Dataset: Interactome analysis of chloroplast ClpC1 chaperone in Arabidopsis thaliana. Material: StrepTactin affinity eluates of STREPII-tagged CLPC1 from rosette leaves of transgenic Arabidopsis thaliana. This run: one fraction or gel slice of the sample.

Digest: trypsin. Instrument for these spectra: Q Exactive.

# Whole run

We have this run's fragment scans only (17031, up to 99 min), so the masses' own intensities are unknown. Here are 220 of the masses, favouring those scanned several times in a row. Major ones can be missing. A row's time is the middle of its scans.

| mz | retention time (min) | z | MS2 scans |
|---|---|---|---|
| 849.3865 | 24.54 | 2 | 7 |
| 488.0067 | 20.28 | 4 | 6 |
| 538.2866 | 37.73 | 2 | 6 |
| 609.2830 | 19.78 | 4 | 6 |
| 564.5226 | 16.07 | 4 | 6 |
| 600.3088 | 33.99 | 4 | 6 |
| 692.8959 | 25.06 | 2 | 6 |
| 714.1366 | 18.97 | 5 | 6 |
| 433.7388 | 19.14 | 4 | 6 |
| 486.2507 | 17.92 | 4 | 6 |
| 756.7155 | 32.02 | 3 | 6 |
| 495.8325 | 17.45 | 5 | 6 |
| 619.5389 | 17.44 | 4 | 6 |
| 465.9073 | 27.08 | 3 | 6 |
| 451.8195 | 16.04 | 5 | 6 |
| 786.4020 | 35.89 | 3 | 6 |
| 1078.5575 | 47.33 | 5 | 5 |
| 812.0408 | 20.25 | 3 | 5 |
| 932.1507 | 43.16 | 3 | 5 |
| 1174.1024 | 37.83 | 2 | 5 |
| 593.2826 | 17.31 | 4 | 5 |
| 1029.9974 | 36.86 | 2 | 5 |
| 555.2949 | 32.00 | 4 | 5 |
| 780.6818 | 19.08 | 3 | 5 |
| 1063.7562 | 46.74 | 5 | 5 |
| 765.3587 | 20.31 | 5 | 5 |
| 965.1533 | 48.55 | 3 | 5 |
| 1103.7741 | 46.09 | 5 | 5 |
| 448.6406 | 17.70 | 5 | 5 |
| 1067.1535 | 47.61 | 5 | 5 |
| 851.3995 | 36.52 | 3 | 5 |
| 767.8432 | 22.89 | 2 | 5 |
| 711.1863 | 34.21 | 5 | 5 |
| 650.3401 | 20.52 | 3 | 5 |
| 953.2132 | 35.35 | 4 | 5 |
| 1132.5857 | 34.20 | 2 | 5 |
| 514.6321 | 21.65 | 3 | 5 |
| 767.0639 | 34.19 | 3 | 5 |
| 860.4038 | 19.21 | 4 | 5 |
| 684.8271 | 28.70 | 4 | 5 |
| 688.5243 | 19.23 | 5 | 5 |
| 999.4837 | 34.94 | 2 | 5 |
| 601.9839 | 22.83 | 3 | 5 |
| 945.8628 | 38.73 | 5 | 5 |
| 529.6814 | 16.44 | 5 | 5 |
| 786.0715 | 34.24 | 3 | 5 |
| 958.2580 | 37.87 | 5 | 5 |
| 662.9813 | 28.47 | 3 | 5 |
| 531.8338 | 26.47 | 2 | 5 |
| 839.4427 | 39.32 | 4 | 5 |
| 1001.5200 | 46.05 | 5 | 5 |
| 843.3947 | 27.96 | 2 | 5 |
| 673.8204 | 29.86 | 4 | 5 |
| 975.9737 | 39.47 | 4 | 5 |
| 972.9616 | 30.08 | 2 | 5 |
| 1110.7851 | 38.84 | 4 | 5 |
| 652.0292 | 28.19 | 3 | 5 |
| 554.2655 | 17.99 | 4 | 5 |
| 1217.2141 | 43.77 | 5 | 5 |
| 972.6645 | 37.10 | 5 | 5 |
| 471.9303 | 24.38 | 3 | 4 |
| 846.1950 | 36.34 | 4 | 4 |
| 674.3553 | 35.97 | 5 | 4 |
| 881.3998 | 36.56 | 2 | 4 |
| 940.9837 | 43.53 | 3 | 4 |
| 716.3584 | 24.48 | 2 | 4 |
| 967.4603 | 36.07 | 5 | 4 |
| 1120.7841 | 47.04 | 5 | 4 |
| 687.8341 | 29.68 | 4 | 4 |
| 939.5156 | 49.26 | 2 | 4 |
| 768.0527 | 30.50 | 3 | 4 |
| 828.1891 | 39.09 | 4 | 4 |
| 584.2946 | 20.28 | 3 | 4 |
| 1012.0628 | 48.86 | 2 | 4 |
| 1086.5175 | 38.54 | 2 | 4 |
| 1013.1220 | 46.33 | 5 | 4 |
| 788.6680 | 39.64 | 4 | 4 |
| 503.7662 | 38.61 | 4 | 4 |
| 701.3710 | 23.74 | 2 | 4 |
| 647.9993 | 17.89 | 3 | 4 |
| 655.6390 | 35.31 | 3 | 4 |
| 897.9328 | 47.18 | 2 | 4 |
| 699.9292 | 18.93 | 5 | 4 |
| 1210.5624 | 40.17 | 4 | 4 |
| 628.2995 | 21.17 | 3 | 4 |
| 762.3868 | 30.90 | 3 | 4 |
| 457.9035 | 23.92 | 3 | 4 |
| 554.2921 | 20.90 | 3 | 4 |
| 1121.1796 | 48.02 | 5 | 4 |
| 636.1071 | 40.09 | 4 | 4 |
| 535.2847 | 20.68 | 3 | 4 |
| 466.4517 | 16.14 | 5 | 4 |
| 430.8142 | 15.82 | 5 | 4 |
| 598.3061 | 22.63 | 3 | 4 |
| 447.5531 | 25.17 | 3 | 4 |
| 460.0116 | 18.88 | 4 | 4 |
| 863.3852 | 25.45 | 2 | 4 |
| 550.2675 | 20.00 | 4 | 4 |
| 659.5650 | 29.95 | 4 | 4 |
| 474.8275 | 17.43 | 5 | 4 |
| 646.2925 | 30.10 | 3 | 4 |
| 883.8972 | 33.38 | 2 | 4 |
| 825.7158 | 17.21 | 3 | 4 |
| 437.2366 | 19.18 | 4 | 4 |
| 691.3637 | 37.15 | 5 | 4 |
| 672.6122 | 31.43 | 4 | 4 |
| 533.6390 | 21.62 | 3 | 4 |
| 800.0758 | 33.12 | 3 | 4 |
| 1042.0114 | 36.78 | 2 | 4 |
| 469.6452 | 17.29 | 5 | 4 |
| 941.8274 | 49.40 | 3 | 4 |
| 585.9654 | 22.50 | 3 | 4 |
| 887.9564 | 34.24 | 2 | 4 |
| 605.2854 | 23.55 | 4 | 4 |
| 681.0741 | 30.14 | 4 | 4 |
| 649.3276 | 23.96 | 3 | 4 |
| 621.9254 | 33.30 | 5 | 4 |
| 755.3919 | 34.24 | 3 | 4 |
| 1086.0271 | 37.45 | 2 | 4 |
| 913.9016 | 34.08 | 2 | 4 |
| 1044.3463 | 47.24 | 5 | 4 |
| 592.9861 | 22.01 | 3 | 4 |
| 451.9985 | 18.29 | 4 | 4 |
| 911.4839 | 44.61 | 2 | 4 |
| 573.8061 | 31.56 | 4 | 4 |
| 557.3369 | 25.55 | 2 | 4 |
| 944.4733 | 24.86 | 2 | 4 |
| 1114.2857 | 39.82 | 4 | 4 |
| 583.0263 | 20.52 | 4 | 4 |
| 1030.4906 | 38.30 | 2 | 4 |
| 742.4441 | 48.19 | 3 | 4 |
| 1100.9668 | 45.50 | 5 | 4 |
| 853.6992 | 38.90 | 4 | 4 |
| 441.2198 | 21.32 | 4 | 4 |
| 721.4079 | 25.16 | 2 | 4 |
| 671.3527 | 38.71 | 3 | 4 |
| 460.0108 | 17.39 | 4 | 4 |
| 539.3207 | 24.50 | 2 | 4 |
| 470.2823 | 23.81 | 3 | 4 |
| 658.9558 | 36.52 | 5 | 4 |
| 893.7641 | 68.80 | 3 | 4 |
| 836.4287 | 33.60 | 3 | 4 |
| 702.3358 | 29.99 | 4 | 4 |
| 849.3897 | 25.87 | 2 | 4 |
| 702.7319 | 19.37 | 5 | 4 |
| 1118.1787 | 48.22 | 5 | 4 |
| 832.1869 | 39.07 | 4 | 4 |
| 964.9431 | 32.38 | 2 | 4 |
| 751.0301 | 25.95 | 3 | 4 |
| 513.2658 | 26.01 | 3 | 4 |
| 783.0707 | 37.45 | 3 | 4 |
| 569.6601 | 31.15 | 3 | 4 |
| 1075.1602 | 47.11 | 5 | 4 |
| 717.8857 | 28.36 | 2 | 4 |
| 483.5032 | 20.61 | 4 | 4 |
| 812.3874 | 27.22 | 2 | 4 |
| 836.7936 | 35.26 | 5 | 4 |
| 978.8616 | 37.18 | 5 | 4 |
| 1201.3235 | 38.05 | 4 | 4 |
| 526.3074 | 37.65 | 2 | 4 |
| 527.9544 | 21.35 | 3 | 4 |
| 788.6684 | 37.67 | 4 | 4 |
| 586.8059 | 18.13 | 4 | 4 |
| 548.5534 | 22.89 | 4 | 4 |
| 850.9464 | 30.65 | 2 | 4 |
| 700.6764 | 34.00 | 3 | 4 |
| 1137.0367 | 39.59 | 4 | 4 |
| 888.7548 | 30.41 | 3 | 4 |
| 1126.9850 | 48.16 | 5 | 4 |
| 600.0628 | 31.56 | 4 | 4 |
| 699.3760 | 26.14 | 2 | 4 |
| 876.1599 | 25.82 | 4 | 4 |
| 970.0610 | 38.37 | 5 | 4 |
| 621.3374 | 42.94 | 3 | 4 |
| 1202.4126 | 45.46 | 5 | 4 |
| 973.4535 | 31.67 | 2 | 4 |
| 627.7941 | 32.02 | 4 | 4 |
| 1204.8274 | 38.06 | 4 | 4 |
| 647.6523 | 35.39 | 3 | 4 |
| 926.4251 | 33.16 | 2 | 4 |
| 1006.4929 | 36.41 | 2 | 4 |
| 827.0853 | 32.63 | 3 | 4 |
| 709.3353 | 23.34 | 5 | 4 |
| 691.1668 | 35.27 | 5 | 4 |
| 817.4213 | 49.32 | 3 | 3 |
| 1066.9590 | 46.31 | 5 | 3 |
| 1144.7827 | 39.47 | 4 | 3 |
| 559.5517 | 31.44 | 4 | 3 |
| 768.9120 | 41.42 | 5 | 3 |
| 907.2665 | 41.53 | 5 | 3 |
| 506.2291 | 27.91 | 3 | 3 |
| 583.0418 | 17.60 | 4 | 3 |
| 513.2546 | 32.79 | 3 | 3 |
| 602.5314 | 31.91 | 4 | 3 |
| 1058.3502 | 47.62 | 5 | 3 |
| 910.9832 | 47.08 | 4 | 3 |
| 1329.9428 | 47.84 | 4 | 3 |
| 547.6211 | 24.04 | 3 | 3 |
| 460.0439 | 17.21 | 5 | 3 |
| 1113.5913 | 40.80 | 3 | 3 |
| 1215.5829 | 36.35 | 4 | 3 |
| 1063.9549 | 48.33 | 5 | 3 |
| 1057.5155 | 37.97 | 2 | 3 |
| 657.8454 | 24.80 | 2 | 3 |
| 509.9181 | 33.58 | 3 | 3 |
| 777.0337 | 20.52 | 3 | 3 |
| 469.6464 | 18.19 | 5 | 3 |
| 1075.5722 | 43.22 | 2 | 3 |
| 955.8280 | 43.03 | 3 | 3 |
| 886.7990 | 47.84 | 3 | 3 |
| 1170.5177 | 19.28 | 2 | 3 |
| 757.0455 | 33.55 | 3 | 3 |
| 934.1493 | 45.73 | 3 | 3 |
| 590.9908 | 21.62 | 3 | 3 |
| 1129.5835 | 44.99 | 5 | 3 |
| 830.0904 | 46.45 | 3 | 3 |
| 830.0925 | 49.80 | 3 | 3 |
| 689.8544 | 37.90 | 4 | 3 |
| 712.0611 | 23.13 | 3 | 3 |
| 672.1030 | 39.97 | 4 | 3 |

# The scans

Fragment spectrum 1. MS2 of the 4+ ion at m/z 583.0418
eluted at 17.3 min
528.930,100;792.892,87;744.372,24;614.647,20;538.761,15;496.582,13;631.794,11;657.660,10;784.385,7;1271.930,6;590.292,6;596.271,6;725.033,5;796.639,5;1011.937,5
Assigned peaks: y6 590.292; y11^2 538.761; y12^2 596.271; y13^2 631.794; y15^2 744.372; y15^3 496.582; y16^2 792.892; y16^3 528.930; y19^3 614.647; y20^3 657.660; y16-NH3^2 784.385
Candidate: GTSLESGIPPKADGSEGRPSSSGR [90%]
Protein: Brefeldin A-inhibited guanine nucleotide-exchange protein 5 (BIG5, F4IXW2)

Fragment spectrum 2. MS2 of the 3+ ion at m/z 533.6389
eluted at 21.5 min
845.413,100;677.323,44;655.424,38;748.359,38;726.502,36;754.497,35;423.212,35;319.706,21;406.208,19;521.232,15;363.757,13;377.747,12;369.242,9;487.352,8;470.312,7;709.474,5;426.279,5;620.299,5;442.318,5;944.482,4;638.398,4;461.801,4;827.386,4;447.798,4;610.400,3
Assigned peaks: y4 406.208; y5 521.232; y6 620.299; y7 677.323; y8 748.359; y9 845.413; y9^2 423.212; y10 944.482; b4 470.312; b5 655.424; b6 754.497; b6^2 377.747; b7^2 426.279; b8^2 461.801; y9-H2O 827.386; b5-NH3 638.398; b5-NH3^2 319.706; b6-NH3^2 369.242; a4 442.318; a6 726.502
Candidate: RISLK[Carbamidomethyl]VPAGVDSGSR [80%] / [Carbamidomethyl]-RISLKVPAGVDSGSR [5%]
The fragments leave the site open.
Protein: Chaperone protein dnaJ A6, chloroplastic (DJA6, Q9SJZ7)

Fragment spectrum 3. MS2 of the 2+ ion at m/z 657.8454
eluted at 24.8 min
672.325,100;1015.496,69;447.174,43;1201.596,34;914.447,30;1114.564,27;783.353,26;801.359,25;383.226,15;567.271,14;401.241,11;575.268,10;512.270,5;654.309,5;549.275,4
Assigned peaks: y4 447.174; y5 575.268; y6 672.325; y7 801.359; y8 914.447; y9 1015.496; y10 1114.564; y11 1201.596; b4 401.241; y6-H2O 654.309; y7-H2O 783.353; y10-NH3^2 549.275; b4-H2O 383.226
Candidate: ISVTLEPKPDES [99%]
Protein: Protease Do-like 1, chloroplastic (DEGP1, O22609)

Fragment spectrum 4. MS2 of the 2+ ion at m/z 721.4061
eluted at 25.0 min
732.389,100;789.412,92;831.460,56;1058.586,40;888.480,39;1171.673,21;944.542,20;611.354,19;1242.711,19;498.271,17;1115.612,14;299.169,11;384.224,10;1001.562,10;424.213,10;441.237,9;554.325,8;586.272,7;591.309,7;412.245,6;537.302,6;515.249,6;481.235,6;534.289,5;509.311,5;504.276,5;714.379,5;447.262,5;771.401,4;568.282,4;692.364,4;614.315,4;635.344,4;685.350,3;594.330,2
Assigned peaks: y5 447.262; y6 534.289; y7 635.344; y8 732.389; y9 831.460; y10 944.542; y11 1058.586; y12 1171.673; y13 1242.711; b4 384.224; b5 498.271; b6 611.354; y8-H2O 714.379; b6-NH3 594.330; int. PTSTGA 515.249
Candidate: [Carbamidomethyl]-AAALNIVPTSTGAAK [55%] / something unlisted [45%]
Protein: Glyceraldehyde-3-phosphate dehydrogenase GAPA1, chloroplastic (GAPA1, P25856) (or a close relative), if the peptide is right

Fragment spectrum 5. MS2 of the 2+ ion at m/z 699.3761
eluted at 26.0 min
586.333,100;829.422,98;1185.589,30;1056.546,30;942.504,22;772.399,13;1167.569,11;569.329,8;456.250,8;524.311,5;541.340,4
Assigned peaks: y5 586.333; y7 772.399; y8 829.422; y9 942.504; y10 1056.546; y11 1185.589; b4 456.250; b5 569.329; y11-H2O 1167.569; a5 541.340
Candidate: VLENLGADPSNIR [99%]
Protein: Chaperone protein ClpC1, chloroplastic (CLPC1, Q9FI56) (or a close relative)

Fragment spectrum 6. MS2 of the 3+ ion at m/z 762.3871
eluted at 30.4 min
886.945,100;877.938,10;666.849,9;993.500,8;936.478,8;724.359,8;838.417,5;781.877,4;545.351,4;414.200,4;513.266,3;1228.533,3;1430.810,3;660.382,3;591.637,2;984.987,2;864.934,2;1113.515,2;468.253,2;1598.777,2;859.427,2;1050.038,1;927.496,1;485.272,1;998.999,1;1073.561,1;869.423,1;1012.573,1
Assigned peaks: y4 545.351; y5 660.382; y11^2 666.849; y12^2 724.359; y13^2 781.877; y15^2 886.945; y16^2 936.478; y17^2 993.500; y18^2 1050.038; b4 414.200; b5 513.266; b8 838.417; y7-NH3 859.427; y9-NH3 1073.561; y15-H2O^2 877.938; y17-NH3^2 984.987; a5 485.272
Candidate: ADLNVPLDDNQTITDDTRIR [90%]
Protein: Phosphoglycerate kinase 1, chloroplastic (PGK1, Q9LD57)

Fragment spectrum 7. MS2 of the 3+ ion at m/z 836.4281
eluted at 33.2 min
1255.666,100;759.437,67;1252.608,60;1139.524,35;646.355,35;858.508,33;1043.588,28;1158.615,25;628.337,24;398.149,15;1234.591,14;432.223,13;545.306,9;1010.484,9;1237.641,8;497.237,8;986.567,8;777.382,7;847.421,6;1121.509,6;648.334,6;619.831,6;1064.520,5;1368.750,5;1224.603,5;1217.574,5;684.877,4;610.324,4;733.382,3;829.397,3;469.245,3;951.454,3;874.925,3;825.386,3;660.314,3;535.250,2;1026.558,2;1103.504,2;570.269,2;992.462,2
Assigned peaks: y4 432.223; y5 545.306; y6 646.355; y7 759.437; y8 858.508; y9 986.567; y10 1043.588; y11 1158.615; y12 1255.666; y12^2 628.337; y13 1368.750; y13^2 684.877; b7 733.382; b8 847.421; b9 1010.484; b10 1139.524; b10^2 570.269; b11 1252.608; b15^2 825.386; b16^2 874.925; y10-NH3 1026.558; y12-NH3^2 619.831; b9-H2O 992.462; b9-NH3^2 497.237; b10-H2O 1121.509; b11-H2O 1234.591; int. EKNY 535.250; int. PDGQVI 610.324
Candidate: TSSSIEKNYELPDGQVITIGAER [99%]
Protein: Actin-8 (ACT8, Q96293) (or a close relative)

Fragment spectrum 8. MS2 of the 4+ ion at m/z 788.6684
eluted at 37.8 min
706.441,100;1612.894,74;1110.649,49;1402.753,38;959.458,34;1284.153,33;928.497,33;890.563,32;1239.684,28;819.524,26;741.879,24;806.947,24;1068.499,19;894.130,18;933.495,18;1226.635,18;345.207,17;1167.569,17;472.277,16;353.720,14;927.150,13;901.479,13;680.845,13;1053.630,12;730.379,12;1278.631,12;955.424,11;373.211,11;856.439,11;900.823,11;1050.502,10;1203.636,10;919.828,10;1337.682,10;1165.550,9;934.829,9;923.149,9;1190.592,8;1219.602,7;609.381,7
Assigned peaks: y5 609.381; y6 706.441; y6^2 353.720; y7 819.524; y8 890.563; y9 1053.630; y10 1110.649; y11 1239.684; y12 1402.753; y14 1612.894; y14^2 806.947; y23^2 1226.635; y24^2 1284.153; y24^3 856.439; y26^3 927.150; b4 373.211; b5 472.277; b10 959.458; b26^3 894.130; y6-NH3^2 345.207
Candidate: TTGIVLDSGDGVSHTVPIYEGYALPHAILR [95%]
Protein: Actin-7 (ACT7, P53492) (or a close relative)

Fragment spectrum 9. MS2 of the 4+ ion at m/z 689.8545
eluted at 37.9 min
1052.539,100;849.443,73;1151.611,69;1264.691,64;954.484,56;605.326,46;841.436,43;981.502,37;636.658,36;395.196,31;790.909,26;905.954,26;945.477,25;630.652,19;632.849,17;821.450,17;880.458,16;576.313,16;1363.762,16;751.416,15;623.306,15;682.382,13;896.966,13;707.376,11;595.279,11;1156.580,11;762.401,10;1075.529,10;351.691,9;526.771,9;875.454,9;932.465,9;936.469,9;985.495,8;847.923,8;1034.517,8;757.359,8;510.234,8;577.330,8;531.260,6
Assigned peaks: y4 510.234; y6 751.416; y7 880.458; y8 981.502; y9 1052.539; y9^2 526.771; y10 1151.611; y10^2 576.313; y11 1264.691; y11^2 632.849; y12 1363.762; y12^2 682.382; y13^2 762.401; y14^2 790.909; y15^2 841.436; y16^2 905.954; y17^2 954.484; y17^3 636.658; b5 605.326; b6^2 351.691; b7 849.443; b9 1075.529; y9-H2O 1034.517; y17-H2O^2 945.477; a5 577.330; a7 821.450
Candidate: WAHPIPFPETGC[Carbamidomethyl]VLVATEKLDGYR [99%]
Protein: F14M2.10 protein (F14M2.10, Q9LQ30)

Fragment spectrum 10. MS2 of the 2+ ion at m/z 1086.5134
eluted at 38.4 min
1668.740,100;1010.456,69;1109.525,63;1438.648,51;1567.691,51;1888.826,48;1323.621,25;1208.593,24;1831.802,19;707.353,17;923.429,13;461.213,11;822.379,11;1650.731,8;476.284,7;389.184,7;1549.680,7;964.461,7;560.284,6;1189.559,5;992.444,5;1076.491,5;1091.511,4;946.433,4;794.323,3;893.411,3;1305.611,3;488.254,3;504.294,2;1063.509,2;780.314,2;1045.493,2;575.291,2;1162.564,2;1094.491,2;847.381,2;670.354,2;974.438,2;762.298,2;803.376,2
Assigned peaks: y4 461.213; y5 560.284; y6 707.353; y7 822.379; y8 923.429; y9 1010.456; y10 1109.525; y11 1208.593; y12 1323.621; y13 1438.648; y14 1567.691; y15 1668.740; y16 1831.802; y17 1888.826; b11 1162.564; y9-H2O 992.444; y10-H2O 1091.511; y12-H2O 1305.611; y14-H2O 1549.680; y15-H2O 1650.731; b10-H2O 1045.493
Candidate: GILGYTEDDVVSTDFVGDNR [99%]
Protein: Glyceraldehyde-3-phosphate dehydrogenase GAPC2, cytosolic (GAPC2, Q9FX54) (or a close relative)

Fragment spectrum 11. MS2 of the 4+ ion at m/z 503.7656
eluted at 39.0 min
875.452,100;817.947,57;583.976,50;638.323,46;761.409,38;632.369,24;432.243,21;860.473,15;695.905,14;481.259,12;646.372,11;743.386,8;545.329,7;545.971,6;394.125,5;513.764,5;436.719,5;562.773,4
Assigned peaks: y4 432.243; y5 545.329; y6 632.369; y7 761.409; y8 860.473; y11^2 646.372; y12^2 695.905; y14^2 817.947; y15^2 875.452; y15^3 583.976; y16^3 638.323; y7-H2O 743.386; int. YDD 394.125
Candidate: VYDDEVRKFVESLGVEK [99%]
Protein: Ribulose bisphosphate carboxylase/oxygenase activase, chloroplastic (RCA, P10896)

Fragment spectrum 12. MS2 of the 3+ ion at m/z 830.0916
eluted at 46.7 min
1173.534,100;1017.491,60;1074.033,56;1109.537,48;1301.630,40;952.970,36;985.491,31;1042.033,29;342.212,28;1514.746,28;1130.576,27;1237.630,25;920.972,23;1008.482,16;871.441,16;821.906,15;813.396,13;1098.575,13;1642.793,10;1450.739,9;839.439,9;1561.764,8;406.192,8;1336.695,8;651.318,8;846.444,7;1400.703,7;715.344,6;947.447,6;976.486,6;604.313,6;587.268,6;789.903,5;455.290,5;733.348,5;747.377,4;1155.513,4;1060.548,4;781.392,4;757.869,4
Assigned peaks: y7 947.447; y9 1173.534; y9^2 587.268; y10 1301.630; y10^2 651.318; y11 1400.703; y12 1514.746; y12^2 757.869; y13 1642.793; y13^2 821.906; y14^2 871.441; y15^2 952.970; y16^2 1017.491; y17^2 1074.033; y18^2 1130.576; b4 455.290; y9-CH4SO 1109.537; y9-H2O 1155.513; y10-CH4SO 1237.630; y11-CH4SO 1336.695; y12-CH4SO 1450.739; y13-CH4SO^2 789.903; y13-NH3^2 813.396; y14-CH4SO^2 839.439; y15-CH4SO^2 920.972; y16-CH4SO^2 985.491; y16-H2O^2 1008.482; y17-CH4SO^2 1042.033; y18-CH4SO^2 1098.575; int. NVK 342.212
Candidate: DILLEYVQNVKPEFM[Oxidation]EMFVK [65%] / DILLEYVQNVKPEFMEM[Oxidation]FVK [30%]
The fragments leave the site open.
Protein: At1g63610 (F24D7.19, Q9CAC8)

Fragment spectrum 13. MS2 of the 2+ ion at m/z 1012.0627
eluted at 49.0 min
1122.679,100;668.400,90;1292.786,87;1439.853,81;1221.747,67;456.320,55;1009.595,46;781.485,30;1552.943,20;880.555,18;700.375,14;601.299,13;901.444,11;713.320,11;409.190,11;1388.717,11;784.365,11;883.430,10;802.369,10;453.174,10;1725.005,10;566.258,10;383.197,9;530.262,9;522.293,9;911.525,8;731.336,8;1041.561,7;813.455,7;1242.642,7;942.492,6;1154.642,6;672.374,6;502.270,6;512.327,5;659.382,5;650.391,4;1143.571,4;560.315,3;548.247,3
Assigned peaks: y4 456.320; y6 668.400; y7 781.485; y8 880.555; y9 1009.595; y10 1122.679; y11 1221.747; y12 1292.786; y13 1439.853; y14 1552.943; y17^2 911.525; b8 731.336; b9 802.369; b10 901.444; b12 1143.571; b13 1242.642; y6-H2O 650.391; b6-H2O 453.174; b7-H2O 566.258; b9-H2O 784.365; b10-H2O 883.430; int. PDPVL 522.293; int. PGDLF 530.262; int. PGDLFA 601.299
Candidate: GGSPGDLFAVIEVIPDPVLK [99%]
Protein: Uncharacterized protein (C24_LOCUS20762, A0A5S9Y0X2)

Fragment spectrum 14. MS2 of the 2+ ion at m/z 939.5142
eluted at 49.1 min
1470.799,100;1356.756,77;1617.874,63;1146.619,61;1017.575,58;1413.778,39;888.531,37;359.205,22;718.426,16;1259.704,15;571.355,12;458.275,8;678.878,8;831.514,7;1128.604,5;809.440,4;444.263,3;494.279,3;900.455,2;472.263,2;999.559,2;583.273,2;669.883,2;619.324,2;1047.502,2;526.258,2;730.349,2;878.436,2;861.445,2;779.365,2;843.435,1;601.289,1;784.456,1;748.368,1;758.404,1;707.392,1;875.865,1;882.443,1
Assigned peaks: y3 359.205; y4 458.275; y5 571.355; y6 718.426; y7 831.514; y8 888.531; y9 1017.575; y10 1146.619; y11 1259.704; y12 1356.756; y12^2 678.878; y13 1413.778; y13^2 707.392; y14 1470.799; y15 1617.874; y15^2 809.440; b6 619.324; b8 861.445; y9-H2O 999.559; y10-H2O 1128.604; y12-H2O^2 669.883; b8-H2O 843.435
Candidate: LFFGGPLEEGLFLVSPR [99%]
Protein: hypothetical protein (At3g29240, A0A384KBC8)

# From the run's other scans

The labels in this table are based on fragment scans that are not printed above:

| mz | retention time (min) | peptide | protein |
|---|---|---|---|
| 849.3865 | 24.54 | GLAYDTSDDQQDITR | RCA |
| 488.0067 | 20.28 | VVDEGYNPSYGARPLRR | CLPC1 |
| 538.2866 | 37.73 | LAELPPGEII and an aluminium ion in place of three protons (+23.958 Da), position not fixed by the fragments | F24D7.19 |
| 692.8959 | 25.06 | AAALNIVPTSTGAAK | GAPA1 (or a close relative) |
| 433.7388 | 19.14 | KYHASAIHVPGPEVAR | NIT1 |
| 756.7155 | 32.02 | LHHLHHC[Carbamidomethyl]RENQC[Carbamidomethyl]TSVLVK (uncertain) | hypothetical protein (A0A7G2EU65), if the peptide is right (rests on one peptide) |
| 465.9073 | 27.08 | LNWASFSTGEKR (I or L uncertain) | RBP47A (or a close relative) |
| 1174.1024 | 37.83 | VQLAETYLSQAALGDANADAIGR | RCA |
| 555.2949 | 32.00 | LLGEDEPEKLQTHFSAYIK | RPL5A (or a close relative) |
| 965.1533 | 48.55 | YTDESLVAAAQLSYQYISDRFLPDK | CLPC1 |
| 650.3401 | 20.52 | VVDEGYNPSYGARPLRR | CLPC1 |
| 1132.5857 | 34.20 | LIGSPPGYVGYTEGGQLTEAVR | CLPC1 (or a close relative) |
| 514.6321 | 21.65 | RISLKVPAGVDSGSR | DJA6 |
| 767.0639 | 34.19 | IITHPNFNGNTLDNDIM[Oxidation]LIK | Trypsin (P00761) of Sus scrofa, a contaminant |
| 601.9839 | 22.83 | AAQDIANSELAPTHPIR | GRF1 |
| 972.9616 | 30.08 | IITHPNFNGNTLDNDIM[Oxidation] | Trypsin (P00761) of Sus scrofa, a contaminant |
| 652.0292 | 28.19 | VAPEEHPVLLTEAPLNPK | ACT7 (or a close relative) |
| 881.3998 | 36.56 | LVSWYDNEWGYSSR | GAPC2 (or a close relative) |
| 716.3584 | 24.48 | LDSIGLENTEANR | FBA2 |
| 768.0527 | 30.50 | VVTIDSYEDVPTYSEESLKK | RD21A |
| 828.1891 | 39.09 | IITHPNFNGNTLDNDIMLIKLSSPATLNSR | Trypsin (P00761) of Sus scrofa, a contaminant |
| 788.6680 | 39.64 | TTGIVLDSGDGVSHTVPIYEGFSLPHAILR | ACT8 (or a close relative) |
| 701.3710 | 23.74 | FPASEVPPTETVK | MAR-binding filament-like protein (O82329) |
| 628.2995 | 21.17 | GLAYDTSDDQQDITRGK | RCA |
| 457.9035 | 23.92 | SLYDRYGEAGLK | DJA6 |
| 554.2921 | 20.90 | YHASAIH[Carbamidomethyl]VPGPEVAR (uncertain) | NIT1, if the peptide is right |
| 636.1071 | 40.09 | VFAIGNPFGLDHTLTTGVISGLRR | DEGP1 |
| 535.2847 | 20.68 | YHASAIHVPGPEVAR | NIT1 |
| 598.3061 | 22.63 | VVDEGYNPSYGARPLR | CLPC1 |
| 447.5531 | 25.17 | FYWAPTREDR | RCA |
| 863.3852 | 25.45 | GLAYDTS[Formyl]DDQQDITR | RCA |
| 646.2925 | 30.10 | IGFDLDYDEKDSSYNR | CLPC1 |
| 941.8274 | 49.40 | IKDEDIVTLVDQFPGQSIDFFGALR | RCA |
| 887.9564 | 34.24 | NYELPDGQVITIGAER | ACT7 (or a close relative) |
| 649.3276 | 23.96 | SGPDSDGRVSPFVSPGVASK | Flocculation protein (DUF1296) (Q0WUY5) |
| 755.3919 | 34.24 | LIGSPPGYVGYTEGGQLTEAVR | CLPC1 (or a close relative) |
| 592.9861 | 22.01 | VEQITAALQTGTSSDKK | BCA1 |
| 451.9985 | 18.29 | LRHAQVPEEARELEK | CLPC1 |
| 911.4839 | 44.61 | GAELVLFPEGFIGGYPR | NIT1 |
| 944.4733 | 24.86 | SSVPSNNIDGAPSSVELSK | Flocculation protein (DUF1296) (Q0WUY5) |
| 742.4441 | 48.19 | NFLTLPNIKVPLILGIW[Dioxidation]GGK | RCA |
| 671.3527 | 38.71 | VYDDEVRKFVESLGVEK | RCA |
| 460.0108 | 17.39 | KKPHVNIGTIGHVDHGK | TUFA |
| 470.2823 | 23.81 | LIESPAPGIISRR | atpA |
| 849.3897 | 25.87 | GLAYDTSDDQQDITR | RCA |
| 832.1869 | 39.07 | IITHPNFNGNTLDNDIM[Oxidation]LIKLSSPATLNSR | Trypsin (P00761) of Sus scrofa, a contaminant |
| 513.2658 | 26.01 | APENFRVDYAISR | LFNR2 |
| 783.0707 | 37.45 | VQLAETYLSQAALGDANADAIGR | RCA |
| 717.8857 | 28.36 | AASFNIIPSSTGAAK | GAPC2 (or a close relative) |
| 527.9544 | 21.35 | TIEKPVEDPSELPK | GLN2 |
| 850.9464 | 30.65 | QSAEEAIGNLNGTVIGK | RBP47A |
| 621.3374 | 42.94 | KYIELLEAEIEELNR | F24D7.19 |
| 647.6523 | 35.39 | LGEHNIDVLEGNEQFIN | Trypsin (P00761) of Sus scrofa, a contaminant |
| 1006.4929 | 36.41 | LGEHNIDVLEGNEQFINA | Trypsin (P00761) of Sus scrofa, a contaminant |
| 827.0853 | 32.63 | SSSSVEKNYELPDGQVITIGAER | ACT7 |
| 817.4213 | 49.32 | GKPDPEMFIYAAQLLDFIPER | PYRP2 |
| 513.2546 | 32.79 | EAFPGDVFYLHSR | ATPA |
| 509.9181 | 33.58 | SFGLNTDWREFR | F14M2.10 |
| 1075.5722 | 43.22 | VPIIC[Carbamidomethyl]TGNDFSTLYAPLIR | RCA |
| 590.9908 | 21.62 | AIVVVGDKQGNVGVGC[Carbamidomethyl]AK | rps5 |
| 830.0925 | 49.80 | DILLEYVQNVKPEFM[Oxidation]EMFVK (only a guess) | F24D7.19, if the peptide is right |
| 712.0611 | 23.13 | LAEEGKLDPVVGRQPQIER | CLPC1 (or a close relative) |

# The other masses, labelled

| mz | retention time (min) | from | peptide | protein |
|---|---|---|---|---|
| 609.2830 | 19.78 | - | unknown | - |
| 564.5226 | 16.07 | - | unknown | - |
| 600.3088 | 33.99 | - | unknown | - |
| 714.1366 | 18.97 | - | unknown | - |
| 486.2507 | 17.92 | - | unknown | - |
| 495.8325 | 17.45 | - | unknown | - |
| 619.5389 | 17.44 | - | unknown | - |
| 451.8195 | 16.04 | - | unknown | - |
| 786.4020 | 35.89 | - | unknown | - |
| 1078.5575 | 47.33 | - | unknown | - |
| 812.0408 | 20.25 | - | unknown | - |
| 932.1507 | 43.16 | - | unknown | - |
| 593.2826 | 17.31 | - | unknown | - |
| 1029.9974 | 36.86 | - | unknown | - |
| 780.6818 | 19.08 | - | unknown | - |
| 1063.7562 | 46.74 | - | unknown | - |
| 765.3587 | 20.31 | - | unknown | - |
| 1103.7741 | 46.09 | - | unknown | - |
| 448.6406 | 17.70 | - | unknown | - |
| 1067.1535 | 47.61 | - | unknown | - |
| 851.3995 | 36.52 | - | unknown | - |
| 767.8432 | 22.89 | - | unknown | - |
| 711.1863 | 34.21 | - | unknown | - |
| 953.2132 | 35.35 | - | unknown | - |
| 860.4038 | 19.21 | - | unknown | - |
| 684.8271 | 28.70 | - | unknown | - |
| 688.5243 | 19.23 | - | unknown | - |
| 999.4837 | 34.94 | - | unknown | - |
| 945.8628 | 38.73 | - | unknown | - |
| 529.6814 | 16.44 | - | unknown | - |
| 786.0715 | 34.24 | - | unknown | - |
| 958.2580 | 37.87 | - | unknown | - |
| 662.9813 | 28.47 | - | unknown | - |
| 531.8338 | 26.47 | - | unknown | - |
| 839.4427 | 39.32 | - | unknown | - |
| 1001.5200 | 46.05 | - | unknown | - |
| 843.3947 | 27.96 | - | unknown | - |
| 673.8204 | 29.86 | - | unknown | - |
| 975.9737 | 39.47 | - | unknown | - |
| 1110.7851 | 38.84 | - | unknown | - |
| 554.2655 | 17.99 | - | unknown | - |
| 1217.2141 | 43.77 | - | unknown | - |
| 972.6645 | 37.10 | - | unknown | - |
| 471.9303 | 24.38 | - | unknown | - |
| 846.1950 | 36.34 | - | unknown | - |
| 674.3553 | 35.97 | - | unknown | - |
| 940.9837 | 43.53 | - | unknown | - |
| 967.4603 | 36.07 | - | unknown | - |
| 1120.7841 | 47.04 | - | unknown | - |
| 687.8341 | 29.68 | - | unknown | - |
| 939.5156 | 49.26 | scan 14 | LFFGGPLEEGLFLVSPR | hypothetical protein (A0A384KBC8) |
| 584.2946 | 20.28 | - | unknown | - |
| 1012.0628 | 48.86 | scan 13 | GGSPGDLFAVIEVIPDPVLK | Uncharacterized protein (A0A5S9Y0X2) |
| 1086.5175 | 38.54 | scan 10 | GILGYTEDDVVSTDFVGDNR | GAPC2 (or a close relative) |
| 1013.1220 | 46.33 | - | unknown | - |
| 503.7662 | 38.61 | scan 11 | VYDDEVRKFVESLGVEK | RCA |
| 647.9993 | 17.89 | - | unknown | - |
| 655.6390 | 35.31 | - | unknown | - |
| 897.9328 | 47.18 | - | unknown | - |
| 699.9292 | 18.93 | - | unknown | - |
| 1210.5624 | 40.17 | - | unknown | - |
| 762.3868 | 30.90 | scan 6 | ADLNVPLDDNQTITDDTRIR | PGK1 |
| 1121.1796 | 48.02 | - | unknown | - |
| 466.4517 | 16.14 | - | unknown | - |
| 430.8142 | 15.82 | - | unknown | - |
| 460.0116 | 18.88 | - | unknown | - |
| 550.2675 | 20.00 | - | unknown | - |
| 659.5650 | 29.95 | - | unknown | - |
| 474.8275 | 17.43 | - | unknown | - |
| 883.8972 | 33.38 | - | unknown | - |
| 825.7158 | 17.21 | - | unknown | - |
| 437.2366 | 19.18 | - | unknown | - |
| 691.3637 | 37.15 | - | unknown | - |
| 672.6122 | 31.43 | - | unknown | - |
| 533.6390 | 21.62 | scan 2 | RISLK[Carbamidomethyl]VPAGVDSGSR (site uncertain) | DJA6 |
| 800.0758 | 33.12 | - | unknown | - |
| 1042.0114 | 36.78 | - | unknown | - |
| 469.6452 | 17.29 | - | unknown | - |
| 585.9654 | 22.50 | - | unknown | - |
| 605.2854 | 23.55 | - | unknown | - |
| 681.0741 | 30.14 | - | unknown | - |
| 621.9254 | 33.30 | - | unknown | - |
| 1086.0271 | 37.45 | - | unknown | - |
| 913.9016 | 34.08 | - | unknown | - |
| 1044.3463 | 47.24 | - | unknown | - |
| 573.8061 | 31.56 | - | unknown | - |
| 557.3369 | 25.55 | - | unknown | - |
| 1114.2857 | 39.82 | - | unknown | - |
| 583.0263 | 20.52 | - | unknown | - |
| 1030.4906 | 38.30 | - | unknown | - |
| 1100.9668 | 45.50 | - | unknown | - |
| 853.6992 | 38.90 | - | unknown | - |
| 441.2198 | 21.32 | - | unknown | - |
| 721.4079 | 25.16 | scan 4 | [Carbamidomethyl]-AAALNIVPTSTGAAK (uncertain) | GAPA1 (or a close relative), if the peptide is right |
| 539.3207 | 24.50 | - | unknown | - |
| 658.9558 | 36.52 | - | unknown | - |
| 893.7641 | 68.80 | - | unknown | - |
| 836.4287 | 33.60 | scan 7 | TSSSIEKNYELPDGQVITIGAER | ACT8 (or a close relative) |
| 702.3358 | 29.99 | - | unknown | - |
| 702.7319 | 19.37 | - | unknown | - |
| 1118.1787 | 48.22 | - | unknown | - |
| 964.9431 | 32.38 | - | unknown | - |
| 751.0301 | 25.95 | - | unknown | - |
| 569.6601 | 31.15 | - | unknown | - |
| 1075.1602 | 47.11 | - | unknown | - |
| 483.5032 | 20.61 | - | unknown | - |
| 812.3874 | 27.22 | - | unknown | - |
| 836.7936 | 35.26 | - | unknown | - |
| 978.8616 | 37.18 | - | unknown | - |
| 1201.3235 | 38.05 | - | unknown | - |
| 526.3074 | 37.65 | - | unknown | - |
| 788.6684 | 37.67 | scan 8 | TTGIVLDSGDGVSHTVPIYEGYALPHAILR | ACT7 (or a close relative) |
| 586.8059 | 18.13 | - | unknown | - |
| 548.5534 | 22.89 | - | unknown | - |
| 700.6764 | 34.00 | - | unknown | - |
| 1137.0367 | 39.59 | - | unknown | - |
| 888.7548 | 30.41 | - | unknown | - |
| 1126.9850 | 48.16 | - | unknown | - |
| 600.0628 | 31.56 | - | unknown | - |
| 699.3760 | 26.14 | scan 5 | VLENLGADPSNIR | CLPC1 (or a close relative) |
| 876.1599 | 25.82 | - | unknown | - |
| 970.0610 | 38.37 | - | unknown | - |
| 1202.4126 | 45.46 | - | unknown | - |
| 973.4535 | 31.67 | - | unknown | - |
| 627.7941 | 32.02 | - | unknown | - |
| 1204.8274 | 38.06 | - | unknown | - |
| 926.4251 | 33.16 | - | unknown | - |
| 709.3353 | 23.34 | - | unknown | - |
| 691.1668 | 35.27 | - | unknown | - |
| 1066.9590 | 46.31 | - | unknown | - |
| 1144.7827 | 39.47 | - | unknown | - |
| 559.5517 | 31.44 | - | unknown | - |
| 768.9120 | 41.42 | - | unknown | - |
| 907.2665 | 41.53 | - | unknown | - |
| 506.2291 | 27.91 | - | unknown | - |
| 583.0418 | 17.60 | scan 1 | GTSLESGIPPKADGSEGRPSSSGR | BIG5 |
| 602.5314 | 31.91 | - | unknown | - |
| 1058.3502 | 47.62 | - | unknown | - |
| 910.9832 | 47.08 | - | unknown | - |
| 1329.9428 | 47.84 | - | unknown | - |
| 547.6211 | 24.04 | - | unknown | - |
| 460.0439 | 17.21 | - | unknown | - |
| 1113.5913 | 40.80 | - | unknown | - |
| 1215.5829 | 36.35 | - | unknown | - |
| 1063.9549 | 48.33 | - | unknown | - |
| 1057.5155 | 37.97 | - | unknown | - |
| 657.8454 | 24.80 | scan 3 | ISVTLEPKPDES | DEGP1 |
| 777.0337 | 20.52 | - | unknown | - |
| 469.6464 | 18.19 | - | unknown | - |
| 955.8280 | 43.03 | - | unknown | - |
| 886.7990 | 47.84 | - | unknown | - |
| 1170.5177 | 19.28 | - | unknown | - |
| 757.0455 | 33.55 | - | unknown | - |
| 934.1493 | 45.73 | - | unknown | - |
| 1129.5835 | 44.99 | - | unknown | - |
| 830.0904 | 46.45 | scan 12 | DILLEYVQNVKPEFM[Oxidation]EMFVK (site uncertain) | F24D7.19 |
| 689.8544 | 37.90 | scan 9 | WAHPIPFPETGC[Carbamidomethyl]VLVATEKLDGYR | F14M2.10 |
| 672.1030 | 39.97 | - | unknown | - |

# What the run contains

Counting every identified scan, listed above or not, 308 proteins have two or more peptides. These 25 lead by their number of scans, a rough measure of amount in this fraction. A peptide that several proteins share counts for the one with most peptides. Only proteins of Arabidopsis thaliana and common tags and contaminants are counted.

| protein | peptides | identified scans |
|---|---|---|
| Chaperone protein ClpC1, chloroplastic (CLPC1, Q9FI56) | 86 | 507 |
| Trypsin (P00761, Sus scrofa), a common contaminant | 30 | 313 |
| Ribulose bisphosphate carboxylase/oxygenase activase, chloroplastic (RCA, P10896) | 39 | 166 |
| At1g63610 (F24D7.19, Q9CAC8) | 27 | 121 |
| Polyadenylate-binding protein RBP47A (RBP47A, F4I3B3) | 15 | 85 |
| Chaperone protein dnaJ A6, chloroplastic (DJA6, Q9SJZ7) | 34 | 83 |
| ATP synthase subunit alpha, chloroplastic (atpA, P56757) | 28 | 73 |
| Nitrilase 1 (NIT1, P32961) | 21 | 68 |
| Probable inactive shikimate kinase like 2, chloroplastic (SKL2, O82290) | 29 | 65 |
| Glyceraldehyde-3-phosphate dehydrogenase GAPA1, chloroplastic (GAPA1, P25856) | 23 | 59 |
| Glyceraldehyde-3-phosphate dehydrogenase GAPC2, cytosolic (GAPC2, Q9FX54) | 19 | 54 |
| Protease Do-like 1, chloroplastic (DEGP1, O22609) | 24 | 51 |
| Actin-7 (ACT7, P53492) | 18 | 49 |
| Elongation factor Tu, chloroplastic (TUFA, P17745) | 21 | 48 |
| Uncharacterized protein (C24_LOCUS20762, A0A5S9Y0X2) | 19 | 48 |
| Alanine-tRNA ligase, putative (DUF760) (At1g48450, Q9LP80) | 24 | 46 |
| At2g20550 (At2g20550, Q9SIL4) | 16 | 45 |
| Phosphoribulokinase, chloroplastic (At1g32060, P25697) | 15 | 31 |
| Flocculation protein (DUF1296) (At3g07660, Q0WUY5) | 13 | 30 |
| Fructose-bisphosphate aldolase 2, chloroplastic (FBA2, Q944G9) | 14 | 28 |
| Ferredoxin--NADP reductase, leaf isozyme 1, chloroplastic (LFNR1, Q9FKW6) | 15 | 27 |
| Glyceraldehyde-3-phosphate dehydrogenase GAPB, chloroplastic (GAPB, P25857) | 13 | 27 |
| Protochlorophyllide reductase B, chloroplastic (PORB, P21218) | 14 | 26 |
| 5-amino-6-(5-phospho-D-ribitylamino)uracil phosphatase, chloroplastic (PYRP2, Q9LDD5) | 11 | 23 |
| Ribulose bisphosphate carboxylase large chain (rbcL, O03042) | 15 | 22 |